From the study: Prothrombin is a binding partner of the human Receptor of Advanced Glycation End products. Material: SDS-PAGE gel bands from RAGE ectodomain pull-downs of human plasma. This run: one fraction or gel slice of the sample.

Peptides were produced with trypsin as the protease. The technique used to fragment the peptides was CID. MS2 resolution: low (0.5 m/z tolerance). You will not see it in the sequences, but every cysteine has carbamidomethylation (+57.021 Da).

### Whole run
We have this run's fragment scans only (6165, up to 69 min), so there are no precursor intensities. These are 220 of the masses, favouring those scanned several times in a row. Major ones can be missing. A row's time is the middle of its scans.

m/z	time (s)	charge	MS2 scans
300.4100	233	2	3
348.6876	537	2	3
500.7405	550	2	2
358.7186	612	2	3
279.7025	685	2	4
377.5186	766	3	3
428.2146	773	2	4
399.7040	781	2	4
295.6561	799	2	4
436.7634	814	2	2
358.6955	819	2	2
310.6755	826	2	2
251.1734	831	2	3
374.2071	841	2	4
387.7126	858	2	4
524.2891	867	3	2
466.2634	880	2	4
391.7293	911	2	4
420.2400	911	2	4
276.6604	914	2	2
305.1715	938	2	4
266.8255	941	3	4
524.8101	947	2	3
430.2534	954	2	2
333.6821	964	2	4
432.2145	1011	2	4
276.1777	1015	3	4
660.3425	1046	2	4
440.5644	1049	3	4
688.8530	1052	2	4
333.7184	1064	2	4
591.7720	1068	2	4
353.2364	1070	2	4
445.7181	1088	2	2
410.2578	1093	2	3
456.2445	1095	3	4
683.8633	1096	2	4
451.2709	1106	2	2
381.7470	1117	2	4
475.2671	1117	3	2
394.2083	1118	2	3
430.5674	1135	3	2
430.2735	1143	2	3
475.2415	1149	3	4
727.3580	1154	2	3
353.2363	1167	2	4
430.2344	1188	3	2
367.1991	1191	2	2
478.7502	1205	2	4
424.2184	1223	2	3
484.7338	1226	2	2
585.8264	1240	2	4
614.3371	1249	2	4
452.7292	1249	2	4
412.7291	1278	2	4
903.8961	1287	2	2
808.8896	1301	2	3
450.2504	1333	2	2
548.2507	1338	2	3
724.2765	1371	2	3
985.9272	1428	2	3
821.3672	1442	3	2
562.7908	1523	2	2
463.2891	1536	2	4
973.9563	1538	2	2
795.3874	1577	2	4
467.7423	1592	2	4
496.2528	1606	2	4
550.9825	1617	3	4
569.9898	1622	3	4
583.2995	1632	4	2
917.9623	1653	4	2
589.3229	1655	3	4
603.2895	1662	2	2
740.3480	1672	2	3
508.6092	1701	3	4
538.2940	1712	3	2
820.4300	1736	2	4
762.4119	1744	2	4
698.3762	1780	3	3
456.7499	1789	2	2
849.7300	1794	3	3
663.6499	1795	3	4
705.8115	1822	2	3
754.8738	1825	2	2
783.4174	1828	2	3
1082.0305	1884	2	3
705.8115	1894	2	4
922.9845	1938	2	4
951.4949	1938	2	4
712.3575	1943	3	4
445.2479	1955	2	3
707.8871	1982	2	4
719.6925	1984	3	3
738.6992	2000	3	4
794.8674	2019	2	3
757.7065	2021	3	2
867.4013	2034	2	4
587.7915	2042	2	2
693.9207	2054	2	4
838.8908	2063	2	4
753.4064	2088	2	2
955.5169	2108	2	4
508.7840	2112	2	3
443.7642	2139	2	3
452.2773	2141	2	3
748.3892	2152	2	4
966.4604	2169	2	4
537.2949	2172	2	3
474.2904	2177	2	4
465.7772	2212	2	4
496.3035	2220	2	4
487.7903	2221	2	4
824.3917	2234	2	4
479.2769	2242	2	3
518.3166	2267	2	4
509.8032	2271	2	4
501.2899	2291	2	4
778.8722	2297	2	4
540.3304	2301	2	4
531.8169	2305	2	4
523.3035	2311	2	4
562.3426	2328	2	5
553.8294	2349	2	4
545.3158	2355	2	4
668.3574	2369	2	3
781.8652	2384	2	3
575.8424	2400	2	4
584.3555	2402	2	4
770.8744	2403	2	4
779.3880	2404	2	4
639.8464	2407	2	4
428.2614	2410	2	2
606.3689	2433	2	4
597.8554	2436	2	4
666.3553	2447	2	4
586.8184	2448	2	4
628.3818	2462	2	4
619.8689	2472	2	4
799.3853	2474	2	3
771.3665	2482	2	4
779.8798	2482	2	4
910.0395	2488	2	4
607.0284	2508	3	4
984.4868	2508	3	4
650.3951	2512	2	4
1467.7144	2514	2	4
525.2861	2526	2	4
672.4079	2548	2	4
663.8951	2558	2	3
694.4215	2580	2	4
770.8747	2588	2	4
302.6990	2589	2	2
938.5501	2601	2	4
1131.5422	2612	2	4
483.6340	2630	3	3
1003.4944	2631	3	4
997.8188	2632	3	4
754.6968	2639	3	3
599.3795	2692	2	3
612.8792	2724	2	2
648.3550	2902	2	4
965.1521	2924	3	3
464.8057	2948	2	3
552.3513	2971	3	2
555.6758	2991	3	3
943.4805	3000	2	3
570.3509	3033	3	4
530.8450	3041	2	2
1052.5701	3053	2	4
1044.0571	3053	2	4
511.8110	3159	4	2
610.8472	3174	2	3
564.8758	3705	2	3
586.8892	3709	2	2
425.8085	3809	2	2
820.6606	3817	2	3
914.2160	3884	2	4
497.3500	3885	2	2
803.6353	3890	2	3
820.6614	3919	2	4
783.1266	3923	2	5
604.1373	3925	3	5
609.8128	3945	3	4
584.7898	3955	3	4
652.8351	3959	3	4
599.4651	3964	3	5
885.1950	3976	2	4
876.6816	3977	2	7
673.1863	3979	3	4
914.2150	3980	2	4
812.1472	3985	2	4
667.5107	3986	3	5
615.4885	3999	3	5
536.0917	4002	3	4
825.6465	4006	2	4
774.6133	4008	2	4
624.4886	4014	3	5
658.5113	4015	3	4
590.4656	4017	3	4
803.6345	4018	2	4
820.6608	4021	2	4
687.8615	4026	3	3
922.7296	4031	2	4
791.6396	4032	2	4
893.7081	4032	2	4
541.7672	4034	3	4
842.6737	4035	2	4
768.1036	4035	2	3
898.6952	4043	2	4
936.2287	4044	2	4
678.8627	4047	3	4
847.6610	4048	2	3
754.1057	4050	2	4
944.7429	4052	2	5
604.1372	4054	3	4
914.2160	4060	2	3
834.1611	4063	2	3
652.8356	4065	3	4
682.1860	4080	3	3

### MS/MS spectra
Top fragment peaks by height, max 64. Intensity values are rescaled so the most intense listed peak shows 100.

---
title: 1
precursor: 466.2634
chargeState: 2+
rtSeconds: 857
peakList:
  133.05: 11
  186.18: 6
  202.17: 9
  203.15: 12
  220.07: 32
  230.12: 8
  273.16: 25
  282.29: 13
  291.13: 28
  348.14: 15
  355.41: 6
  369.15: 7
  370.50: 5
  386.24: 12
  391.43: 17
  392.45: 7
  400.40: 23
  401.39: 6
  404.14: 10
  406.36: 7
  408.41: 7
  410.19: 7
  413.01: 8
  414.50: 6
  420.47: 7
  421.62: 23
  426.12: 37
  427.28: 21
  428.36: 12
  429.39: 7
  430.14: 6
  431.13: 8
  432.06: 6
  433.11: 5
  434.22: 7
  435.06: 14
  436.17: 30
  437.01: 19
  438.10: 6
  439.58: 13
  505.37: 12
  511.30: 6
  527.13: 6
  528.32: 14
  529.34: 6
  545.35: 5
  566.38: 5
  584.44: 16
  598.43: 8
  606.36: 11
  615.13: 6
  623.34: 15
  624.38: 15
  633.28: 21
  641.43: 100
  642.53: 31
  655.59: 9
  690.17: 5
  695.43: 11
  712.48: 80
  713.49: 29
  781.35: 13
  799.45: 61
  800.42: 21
Suggested sequence: IKNTIAANS
Chance of being right: 95%
Other possibilities: none
From: Serine protease 1 (PRSS1, P07477)
Labelled peaks: y2-H2O (202.17); y2-NH3 (203.15); y2 (220.07); y3-H2O (273.16); y3 (291.13); b6-H2O (623.34); b6 (641.43); b6 M+1 (642.53); b7-NH3 (695.43); b7 (712.48); b7 M+1 (713.49)

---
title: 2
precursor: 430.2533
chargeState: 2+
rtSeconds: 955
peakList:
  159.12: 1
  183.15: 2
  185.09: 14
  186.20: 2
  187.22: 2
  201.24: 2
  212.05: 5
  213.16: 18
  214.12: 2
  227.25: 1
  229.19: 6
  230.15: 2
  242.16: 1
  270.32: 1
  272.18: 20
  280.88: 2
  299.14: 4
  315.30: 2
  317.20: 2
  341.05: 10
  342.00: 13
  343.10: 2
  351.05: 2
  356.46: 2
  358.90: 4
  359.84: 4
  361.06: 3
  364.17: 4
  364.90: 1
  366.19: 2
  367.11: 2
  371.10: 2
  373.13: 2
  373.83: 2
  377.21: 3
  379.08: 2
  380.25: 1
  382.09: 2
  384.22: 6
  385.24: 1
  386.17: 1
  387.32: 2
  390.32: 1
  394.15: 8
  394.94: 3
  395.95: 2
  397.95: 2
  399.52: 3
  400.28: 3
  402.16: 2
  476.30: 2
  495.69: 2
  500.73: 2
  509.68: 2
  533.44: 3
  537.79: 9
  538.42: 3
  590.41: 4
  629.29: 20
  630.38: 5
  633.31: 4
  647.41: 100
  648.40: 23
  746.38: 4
Suggested sequence: IVGGTASVR
Chance of being right: 98%
Other possibilities: none
From: Coagulation factor XI (F11, P03951)
Labelled peaks: a2 (185.09); b2 (213.16); a5 (400.28); y5 (533.44); y6 (590.41); y7-H2O (629.29); y7 (647.41); y7 M+1 (648.40); y8 (746.38)

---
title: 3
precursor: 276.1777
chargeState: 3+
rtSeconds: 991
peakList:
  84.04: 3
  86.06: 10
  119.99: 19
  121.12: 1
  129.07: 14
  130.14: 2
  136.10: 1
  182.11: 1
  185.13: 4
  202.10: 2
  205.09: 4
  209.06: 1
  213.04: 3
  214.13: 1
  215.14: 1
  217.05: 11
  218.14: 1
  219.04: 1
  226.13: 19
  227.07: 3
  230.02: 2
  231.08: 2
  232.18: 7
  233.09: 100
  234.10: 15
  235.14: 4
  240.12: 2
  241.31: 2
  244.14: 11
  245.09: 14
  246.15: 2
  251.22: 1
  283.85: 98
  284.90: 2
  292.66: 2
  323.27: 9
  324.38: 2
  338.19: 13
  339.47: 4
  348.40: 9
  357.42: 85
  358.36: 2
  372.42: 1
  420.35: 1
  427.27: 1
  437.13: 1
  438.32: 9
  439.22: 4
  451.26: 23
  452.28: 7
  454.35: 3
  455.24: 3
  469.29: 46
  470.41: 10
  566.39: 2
Suggested sequence: LFPPKPK
Chance of being right: 95%
Other possibilities: none
From: Immunoglobulin gamma-1 heavy chain (P0DOX5) (or a close relative)
Labelled peaks: L/I immonium (86.06); F immonium (119.99); y1-H2O (129.07); a2 (233.09); y2 (244.14); y5^2 (283.85); y6^2 (357.42); y4 (469.29); y4 M+1 (470.41); y5 (566.39)

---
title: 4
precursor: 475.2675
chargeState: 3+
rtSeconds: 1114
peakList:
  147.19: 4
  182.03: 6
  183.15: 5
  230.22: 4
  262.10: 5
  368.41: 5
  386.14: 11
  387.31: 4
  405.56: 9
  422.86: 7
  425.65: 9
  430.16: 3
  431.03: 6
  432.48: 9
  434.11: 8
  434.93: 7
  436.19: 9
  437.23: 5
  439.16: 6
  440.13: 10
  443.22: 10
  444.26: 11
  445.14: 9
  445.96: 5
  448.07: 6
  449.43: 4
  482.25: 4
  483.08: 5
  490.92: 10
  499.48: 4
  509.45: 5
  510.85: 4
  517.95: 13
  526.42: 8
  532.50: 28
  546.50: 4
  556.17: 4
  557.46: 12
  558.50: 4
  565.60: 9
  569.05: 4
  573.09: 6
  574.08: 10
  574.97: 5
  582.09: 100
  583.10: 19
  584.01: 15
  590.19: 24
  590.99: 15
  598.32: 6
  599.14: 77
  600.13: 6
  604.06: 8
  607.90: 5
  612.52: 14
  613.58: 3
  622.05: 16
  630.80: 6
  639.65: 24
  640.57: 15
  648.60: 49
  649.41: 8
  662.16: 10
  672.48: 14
Suggested sequence: KVSEGNHDIALIK
Chance of being right: 99%
Other possibilities: none
From: Plasma kallikrein (KLKB1, P03952)
Labelled peaks: y1 (147.19); y7^2 (405.56); b8^2 (434.11); y4 or b4 (444.26); y9^2 or b9^2 (490.92); b10^2 (526.42); y5 (557.46); y5 M+1 (558.50); y11^2 (599.14); b12^2 or y12-H2O^2 (639.65); y12^2 (648.60); y6 (672.48)

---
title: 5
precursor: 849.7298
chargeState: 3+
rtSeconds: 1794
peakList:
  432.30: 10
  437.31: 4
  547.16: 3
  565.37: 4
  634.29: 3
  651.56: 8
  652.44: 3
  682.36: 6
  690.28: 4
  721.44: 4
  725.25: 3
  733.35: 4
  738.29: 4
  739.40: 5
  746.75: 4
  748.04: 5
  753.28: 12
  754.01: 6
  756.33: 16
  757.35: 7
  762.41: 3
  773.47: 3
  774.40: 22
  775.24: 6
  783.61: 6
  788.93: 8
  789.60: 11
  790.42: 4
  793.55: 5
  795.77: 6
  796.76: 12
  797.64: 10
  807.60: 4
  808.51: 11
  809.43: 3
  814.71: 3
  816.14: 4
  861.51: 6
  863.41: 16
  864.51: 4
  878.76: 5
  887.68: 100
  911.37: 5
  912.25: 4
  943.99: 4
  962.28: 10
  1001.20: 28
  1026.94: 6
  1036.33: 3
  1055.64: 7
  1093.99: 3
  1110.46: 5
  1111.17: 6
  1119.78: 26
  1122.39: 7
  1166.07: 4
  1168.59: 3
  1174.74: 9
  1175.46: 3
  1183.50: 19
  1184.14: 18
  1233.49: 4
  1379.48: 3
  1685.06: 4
Suggested sequence: SEGSSVNLSPPLEQCVPDRGQQY
Chance of being right: 99%
Other possibilities: none
From: Prothrombin (F2, P00734)
Labelled peaks: y7^2 (432.30); b6 (547.16); y5-NH3 (634.29); y5 (651.56); y5 M+1 (652.44); y11^2 (690.28); b8-H2O (756.33); b8 (774.40); b8 M+1 (775.24); b15^2 (793.55); b9 (861.51); y7 (863.41); y7 M+1 (864.51); y15^2 (887.68); y16^2 (943.99); y8 (962.28); y17^2 (1001.20); b19^2 (1026.94); y19^2 (1093.99); b21^2 (1119.78); y9 (1122.39); y21^2 (1166.07); b12 (1168.59); b22-H2O^2 (1174.74); b22^2 (1183.50); y10-NH3 (1233.49)

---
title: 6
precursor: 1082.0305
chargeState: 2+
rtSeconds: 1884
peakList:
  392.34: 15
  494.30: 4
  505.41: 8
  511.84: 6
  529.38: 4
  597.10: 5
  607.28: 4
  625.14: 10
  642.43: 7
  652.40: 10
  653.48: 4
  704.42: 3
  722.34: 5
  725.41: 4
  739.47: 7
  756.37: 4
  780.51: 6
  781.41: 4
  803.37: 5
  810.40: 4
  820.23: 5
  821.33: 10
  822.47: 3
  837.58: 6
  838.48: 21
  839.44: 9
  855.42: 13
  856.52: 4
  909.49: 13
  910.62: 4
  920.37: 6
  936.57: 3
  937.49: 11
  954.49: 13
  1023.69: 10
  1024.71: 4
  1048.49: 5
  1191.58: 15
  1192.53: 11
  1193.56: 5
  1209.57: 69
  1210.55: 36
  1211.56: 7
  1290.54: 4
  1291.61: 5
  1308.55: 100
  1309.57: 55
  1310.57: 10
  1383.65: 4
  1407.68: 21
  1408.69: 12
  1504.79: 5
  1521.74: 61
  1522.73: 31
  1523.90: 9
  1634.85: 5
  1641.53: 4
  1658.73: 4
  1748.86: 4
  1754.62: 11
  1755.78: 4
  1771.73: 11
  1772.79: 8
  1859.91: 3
Suggested sequence: LGEDNINVVEGNEQFISASK
Chance of being right: 99%
Other possibilities: none
From: Serine protease 1 (PRSS1, P00760, Bos taurus), a common contaminant
Labelled peaks: y4 (392.34); y5 (505.41); b5 (529.38); b6-NH3 (625.14); b6 (642.43); y6 (652.40); y6 M+1 (653.48); y13^2 (704.42); b7-NH3 (739.47); b7 (756.37); y7 (780.51); y7 M+1 (781.41); b8-NH3 (838.48); b8-NH3 M+1 (839.44); b8 (855.42); b8 M+1 (856.52); y8 (909.49); y8 M+1 (910.62); b9-H2O (936.57); b9-NH3 (937.49); b9 (954.49); y9 (1023.69); y9 M+1 (1024.71); y11-H2O (1191.58); y11 (1209.57); y11 M+1 (1210.55); y12-H2O (1290.54); y12-NH3 (1291.61); y12 (1308.55); y12 M+1 (1309.57); b13 (1383.65); y13 (1407.68); y13 M+1 (1408.69); y14-NH3 (1504.79); y14 (1521.74); y14 M+1 (1522.73); y15 (1634.85); b15 (1658.73); y16 (1748.86); b16 (1771.73); b16 M+1 (1772.79)

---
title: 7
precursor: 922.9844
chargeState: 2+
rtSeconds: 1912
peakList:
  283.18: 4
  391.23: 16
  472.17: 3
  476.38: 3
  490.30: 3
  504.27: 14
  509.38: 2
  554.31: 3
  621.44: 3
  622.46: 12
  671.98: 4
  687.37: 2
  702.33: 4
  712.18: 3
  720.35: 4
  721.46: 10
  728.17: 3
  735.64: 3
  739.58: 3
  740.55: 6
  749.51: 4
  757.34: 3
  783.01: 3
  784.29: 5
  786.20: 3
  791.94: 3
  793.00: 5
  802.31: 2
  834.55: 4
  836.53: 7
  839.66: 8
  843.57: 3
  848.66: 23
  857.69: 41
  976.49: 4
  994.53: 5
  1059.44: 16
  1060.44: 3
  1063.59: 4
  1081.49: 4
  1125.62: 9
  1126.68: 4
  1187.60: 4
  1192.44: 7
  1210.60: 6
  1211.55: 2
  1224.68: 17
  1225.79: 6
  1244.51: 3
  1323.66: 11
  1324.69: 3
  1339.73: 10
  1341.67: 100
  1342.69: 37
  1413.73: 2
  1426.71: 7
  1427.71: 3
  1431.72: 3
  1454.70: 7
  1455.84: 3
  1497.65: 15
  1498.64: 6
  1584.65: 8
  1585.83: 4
Suggested sequence: VYQIPGKPEIVDSASEL
Chance of being right: 99%
Other possibilities: none
From: Advanced glycosylation end product-specific receptor (AGER, Q15109)
Labelled peaks: b3 (391.23); a4 (476.38); b4 (504.27); y7-H2O (702.33); y7 (720.35); y15^2 (791.94); b16-H2O^2 (848.66); b16^2 (857.69); b9-H2O (994.53); y10 (1059.44); y10 M+1 (1060.44); b10 (1125.62); b10 M+1 (1126.68); y11 (1187.60); b11 (1224.68); b11 M+1 (1225.79); y13-H2O (1323.66); b12 (1339.73); y13 (1341.67); y13 M+1 (1342.69); b13 (1426.71); b13 M+1 (1427.71); y14 (1454.70); y14 M+1 (1455.84); b14 (1497.65); b14 M+1 (1498.64); b15 (1584.65); b15 M+1 (1585.83)

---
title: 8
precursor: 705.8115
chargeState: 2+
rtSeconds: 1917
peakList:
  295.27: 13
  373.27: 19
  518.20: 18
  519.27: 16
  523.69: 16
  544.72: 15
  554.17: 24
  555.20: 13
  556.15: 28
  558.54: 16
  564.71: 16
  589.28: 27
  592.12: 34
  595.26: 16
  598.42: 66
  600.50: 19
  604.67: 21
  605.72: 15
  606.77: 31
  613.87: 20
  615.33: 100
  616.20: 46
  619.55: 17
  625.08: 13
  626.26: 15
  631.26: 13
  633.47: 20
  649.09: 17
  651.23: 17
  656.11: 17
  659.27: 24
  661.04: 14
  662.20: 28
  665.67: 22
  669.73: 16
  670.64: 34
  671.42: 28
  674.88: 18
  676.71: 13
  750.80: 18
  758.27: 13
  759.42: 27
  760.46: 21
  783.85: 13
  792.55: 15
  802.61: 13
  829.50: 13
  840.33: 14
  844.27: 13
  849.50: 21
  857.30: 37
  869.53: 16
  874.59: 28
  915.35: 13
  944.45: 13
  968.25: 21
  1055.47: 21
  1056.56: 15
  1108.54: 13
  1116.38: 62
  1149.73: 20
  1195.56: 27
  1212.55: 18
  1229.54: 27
Suggested sequence: NFPPSQDASGDLY
Chance of being right: 99%
Other possibilities: none
From: Immunoglobulin heavy constant alpha 1 (IGHA1, P01876) (or a close relative)
Labelled peaks: y2 (295.27); y5 (554.17); b8-NH3 (840.33); b8 (857.30); b9 (944.45); b11 (1116.38); b12-NH3 (1212.55); b12 (1229.54)

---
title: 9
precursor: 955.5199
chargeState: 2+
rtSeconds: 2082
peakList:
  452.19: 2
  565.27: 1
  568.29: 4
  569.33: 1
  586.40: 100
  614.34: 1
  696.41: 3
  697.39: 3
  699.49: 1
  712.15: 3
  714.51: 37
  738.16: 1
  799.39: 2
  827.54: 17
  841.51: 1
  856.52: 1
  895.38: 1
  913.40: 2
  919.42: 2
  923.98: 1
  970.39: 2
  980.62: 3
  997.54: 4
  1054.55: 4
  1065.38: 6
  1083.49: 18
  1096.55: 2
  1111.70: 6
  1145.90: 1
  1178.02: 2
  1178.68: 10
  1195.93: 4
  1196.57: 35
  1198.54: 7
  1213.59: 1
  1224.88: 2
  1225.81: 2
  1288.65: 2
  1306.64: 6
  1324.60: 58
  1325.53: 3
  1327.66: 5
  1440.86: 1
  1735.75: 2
Suggested sequence: EVQLVETGGGLIQPGGSLR
Chance of being right: 99%
Other possibilities: none
From: Immunoglobulin alpha-2 heavy chain (P0DOX2) (or a close relative)
Labelled peaks: b4-H2O (452.19); y6-H2O (568.29); y6 (586.40); y7-H2O (696.41); y7-NH3 (697.39); y7 (714.51); b7 (799.39); y8 (827.54); b9-H2O (895.38); b9 (913.40); b10 (970.39); y10-NH3 (980.62); y10 (997.54); y11 (1054.55); b11-H2O (1065.38); b11 (1083.49); y12 (1111.70); b12-H2O (1178.68); b12 (1196.57); b13-H2O (1306.64); b13 (1324.60); b13 M+1 (1325.53)

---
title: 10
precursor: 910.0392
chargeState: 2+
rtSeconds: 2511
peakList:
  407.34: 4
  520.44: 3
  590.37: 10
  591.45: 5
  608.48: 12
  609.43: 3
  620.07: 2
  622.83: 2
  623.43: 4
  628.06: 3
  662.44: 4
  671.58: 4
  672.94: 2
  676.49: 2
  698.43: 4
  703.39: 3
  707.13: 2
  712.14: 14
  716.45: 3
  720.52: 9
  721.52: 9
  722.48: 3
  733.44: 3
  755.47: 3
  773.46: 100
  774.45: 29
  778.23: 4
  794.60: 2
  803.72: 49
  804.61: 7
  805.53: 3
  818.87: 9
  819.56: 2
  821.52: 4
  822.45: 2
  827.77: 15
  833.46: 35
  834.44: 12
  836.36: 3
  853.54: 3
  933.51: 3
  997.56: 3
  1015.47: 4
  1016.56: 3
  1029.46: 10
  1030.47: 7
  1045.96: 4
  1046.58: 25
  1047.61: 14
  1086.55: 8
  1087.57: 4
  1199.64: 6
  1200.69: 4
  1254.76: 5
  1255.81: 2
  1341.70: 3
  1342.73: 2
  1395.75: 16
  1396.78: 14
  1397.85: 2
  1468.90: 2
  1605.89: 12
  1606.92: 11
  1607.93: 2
Suggested sequence: NVPLPVIAELPPKVSVF
Chance of being right: 99%
Other possibilities: none
From: Immunoglobulin heavy constant mu (IGHM, P01871) (or a close relative)
Labelled peaks: y6 (676.49); y13^2 (698.43); b7-NH3 (716.45); b7 (733.44); y7 (773.46); y7 M+1 (774.45); y15^2 (803.72); b16^2 (827.77); b9 (933.51); y9-H2O (997.56); y9 (1015.47); b10-NH3 (1029.46); b10-NH3 M+1 (1030.47); b10 (1046.58); b10 M+1 (1047.61); y10 (1086.55); y10 M+1 (1087.57); y11 (1199.64); y11 M+1 (1200.69); y13 (1395.75); y13 M+1 (1396.78); y15 (1605.89); y15 M+1 (1606.92)

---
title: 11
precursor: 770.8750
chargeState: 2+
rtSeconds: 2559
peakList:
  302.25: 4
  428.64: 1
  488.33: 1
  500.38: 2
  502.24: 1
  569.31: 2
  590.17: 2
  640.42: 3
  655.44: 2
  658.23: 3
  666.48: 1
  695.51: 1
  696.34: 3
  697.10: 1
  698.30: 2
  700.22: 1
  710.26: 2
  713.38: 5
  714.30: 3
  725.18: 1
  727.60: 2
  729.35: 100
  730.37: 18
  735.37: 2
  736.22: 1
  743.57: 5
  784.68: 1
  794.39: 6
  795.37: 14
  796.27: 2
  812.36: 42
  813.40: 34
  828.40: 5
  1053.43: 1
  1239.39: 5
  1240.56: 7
Suggested sequence: IVNGEEAVPGSWPW
Chance of being right: 90%
Other possibilities: none
From: Chymotrypsinogen A (P00766, Bos taurus), a common contaminant
Labelled peaks: y2 (302.25); b7-NH3 (696.34); b7 (713.38); b7 M+1 (714.30); y6 (729.35); y6 M+1 (730.37); b8-H2O (794.39); b8-NH3 (795.37); b8-NH3 M+1 (796.27); b8 (812.36); y7 (828.40)

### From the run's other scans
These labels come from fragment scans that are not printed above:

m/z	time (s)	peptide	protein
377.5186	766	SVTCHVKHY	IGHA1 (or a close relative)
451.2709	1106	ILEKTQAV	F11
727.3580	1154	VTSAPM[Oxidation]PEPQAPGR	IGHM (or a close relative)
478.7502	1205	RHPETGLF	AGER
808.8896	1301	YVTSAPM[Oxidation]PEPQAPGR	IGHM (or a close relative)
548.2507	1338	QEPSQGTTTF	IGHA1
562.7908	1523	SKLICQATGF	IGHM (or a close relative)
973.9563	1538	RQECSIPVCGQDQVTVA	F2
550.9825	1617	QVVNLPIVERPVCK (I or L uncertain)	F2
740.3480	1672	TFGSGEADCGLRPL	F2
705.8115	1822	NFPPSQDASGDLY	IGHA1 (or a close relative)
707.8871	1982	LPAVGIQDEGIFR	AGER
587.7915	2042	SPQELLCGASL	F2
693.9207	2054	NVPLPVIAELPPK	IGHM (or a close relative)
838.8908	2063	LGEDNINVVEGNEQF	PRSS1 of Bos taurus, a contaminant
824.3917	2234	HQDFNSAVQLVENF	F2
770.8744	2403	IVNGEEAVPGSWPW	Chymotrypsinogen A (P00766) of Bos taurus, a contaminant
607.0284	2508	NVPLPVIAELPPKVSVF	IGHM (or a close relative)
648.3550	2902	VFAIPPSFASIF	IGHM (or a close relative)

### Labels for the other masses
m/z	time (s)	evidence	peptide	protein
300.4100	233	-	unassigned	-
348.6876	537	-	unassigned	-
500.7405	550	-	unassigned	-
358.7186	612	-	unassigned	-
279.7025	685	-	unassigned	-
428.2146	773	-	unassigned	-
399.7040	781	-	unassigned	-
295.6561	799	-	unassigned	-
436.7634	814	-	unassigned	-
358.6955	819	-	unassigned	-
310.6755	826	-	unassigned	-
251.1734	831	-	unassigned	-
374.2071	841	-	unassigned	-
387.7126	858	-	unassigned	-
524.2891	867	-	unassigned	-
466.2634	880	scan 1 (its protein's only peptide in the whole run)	IKNTIAANS	PRSS1 (rests on one peptide)
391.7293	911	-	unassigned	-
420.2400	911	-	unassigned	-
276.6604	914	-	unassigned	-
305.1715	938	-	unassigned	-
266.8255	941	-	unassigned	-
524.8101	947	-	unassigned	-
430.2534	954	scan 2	IVGGTASVR	F11
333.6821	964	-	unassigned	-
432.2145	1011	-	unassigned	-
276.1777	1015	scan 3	LFPPKPK	Immunoglobulin gamma-1 heavy chain (P0DOX5) (or a close relative)
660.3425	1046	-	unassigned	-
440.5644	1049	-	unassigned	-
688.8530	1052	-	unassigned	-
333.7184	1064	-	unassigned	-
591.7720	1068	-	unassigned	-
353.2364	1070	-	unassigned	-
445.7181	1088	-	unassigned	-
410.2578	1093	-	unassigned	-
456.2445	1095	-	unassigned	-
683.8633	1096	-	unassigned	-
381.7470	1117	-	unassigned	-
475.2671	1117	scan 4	KVSEGNHDIALIK	KLKB1
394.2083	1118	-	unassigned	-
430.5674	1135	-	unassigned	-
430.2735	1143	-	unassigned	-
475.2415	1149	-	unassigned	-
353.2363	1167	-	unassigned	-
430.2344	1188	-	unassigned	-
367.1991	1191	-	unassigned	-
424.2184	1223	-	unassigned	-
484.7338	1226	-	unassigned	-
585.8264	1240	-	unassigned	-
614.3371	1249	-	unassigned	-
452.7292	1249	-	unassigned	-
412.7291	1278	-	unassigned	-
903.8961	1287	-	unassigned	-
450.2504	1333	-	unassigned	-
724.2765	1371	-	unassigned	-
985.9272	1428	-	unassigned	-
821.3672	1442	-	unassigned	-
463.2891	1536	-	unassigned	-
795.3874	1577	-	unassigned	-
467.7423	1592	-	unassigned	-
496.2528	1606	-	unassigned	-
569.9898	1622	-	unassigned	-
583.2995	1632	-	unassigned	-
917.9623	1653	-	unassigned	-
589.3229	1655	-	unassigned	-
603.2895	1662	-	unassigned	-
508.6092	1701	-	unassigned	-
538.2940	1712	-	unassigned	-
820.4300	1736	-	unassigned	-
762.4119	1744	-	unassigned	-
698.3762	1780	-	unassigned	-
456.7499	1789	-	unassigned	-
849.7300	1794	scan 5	SEGSSVNLSPPLEQCVPDRGQQY	F2
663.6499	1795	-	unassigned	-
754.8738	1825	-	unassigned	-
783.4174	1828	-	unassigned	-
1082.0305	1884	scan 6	LGEDNINVVEGNEQFISASK	PRSS1 of Bos taurus, a contaminant
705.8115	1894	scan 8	NFPPSQDASGDLY	IGHA1 (or a close relative)
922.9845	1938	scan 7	VYQIPGKPEIVDSASEL	AGER
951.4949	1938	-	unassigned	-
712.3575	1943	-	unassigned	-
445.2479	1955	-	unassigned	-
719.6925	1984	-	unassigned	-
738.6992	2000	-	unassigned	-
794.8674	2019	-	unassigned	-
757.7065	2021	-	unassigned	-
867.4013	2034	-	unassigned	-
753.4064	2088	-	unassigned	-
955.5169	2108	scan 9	EVQLVETGGGLIQPGGSLR	Immunoglobulin alpha-2 heavy chain (P0DOX2) (or a close relative)
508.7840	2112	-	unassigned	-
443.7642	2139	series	probably a PEG-type polymer or detergent, one of a series with steps of C2H4O	-
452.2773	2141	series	probably a PEG-type polymer or detergent, one of a series with steps of C2H4O	-
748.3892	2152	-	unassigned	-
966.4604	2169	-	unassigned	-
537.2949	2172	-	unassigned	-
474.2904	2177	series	probably a PEG-type polymer or detergent, one of a series with steps of C2H4O	-
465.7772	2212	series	probably a PEG-type polymer or detergent, one of a series with steps of C2H4O	-
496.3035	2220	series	probably a PEG-type polymer or detergent, one of a series with steps of C2H4O	-
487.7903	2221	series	probably a PEG-type polymer or detergent, one of a series with steps of C2H4O	-
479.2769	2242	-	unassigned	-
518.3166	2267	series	probably a PEG-type polymer or detergent, one of a series with steps of C2H4O	-
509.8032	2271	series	probably a PEG-type polymer or detergent, one of a series with steps of C2H4O	-
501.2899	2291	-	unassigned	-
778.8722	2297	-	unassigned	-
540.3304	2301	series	probably a PEG-type polymer or detergent, one of a series with steps of C2H4O	-
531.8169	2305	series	probably a PEG-type polymer or detergent, one of a series with steps of C2H4O	-
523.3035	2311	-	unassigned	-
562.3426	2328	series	probably a PEG-type polymer or detergent, one of a series with steps of C2H4O	-
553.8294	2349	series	probably a PEG-type polymer or detergent, one of a series with steps of C2H4O	-
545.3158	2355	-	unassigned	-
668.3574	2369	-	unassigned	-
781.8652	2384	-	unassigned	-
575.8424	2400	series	probably a PEG-type polymer or detergent, one of a series with steps of C2H4O	-
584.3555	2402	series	probably a PEG-type polymer or detergent, one of a series with steps of C2H4O	-
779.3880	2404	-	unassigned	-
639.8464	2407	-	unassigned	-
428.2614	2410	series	probably a PEG-type polymer or detergent, one of a series with steps of C2H4O	-
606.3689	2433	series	probably a PEG-type polymer or detergent, one of a series with steps of C2H4O	-
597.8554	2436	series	probably a PEG-type polymer or detergent, one of a series with steps of C2H4O	-
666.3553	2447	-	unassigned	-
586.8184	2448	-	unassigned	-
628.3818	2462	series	probably a PEG-type polymer or detergent, one of a series with steps of C2H4O	-
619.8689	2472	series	probably a PEG-type polymer or detergent, one of a series with steps of C2H4O	-
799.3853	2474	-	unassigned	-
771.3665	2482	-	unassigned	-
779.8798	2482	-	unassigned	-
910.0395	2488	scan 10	NVPLPVIAELPPKVSVF	IGHM (or a close relative)
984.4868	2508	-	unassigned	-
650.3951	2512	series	probably a PEG-type polymer or detergent, one of a series with steps of C2H4O	-
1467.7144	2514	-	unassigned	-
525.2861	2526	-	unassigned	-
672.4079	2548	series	probably a PEG-type polymer or detergent, one of a series with steps of C2H4O	-
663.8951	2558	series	probably a PEG-type polymer or detergent, one of a series with steps of C2H4O	-
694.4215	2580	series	probably a PEG-type polymer or detergent, one of a series with steps of C2H4O	-
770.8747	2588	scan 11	IVNGEEAVPGSWPW	Chymotrypsinogen A (P00766) of Bos taurus, a contaminant
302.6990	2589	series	probably a PEG-type polymer or detergent, one of a series with steps of C2H4O	-
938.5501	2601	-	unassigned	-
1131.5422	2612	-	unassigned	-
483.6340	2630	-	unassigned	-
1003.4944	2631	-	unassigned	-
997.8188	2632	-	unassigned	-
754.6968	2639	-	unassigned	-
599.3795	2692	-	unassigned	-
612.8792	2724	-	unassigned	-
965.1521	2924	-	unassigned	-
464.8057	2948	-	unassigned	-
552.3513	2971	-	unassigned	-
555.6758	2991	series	probably a PEG-type polymer or detergent, one of a series with steps of C2H4O	-
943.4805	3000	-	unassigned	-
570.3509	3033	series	probably a PEG-type polymer or detergent, one of a series with steps of C2H4O	-
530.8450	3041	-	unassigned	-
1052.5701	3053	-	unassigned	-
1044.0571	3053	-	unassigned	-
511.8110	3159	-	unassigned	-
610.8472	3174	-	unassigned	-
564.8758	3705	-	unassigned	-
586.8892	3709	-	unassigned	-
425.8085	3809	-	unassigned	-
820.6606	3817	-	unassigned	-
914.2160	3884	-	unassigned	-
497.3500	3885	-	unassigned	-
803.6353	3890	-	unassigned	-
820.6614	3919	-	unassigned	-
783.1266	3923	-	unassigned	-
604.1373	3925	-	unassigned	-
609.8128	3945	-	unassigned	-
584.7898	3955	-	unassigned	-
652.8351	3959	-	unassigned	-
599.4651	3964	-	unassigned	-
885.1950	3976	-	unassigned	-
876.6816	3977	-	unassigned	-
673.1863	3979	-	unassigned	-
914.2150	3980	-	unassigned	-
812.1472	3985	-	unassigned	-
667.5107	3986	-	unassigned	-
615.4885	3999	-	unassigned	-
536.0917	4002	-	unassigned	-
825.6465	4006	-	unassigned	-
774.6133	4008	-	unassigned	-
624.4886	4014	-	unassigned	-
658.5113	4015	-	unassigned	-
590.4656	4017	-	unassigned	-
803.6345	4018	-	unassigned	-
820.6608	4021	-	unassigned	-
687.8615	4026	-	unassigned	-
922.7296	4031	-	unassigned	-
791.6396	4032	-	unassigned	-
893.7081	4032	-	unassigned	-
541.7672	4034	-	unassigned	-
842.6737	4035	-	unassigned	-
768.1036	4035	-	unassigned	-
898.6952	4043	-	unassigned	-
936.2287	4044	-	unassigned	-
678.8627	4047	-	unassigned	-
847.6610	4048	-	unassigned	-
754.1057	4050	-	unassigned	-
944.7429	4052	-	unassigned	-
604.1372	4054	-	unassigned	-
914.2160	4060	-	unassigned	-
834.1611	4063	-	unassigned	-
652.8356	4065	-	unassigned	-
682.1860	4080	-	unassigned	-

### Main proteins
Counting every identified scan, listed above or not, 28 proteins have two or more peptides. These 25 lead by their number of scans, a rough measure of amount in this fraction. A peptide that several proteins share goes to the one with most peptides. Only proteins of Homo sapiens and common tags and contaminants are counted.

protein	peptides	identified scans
Prothrombin (F2, P00734)	43	116
Immunoglobulin heavy constant mu (IGHM, P01871)	30	89
Kininogen-1 (KNG1, P01042)	39	82
Advanced glycosylation end product-specific receptor (AGER, Q15109)	28	66
Serine protease 1 (PRSS1, P00760, Bos taurus), a common contaminant	19	52
C4b-binding protein alpha chain (C4BPA, P04003)	22	44
Immunoglobulin heavy constant alpha 1 (IGHA1, P01876)	16	41
Keratin, type II cytoskeletal 1 (KRT1, P04264), a common contaminant	14	28
Albumin (ALB, P02768)	12	28
Vitronectin (VTN, P04004)	13	24
Fibrinogen beta chain (FGB, P02675)	10	18
Vitamin K-dependent protein S (PROS1, P07225)	10	18
Complement C4-A (C4A, P0C0L4) (or a close relative)	9	16
Immunoglobulin gamma-1 heavy chain (P0DOX5) (or a close relative)	7	16
Chymotrypsinogen A (P00766, Bos taurus), a common contaminant	4	15
Thrombospondin-1 (THBS1, P07996)	7	12
Cartilage oligomeric matrix protein (COMP, P49747)	5	11
Histidine-rich glycoprotein (HRG, P04196)	6	9
Plasma kallikrein (KLKB1, P03952)	5	9
Immunoglobulin alpha-2 heavy chain (P0DOX2)	4	9
Coagulation factor XI (F11, P03951)	7	8
Immunoglobulin heavy constant gamma 2 (IGHG2, P01859)	4	7
Keratin, type I cytoskeletal 10 (KRT10, P13645), a common contaminant	5	6
Keratin, type I cytoskeletal 9 (KRT9, P35527), a common contaminant	4	6
Immunoglobulin heavy variable 3-48 (IGHV3-48, P01763) (or a close relative)	3	6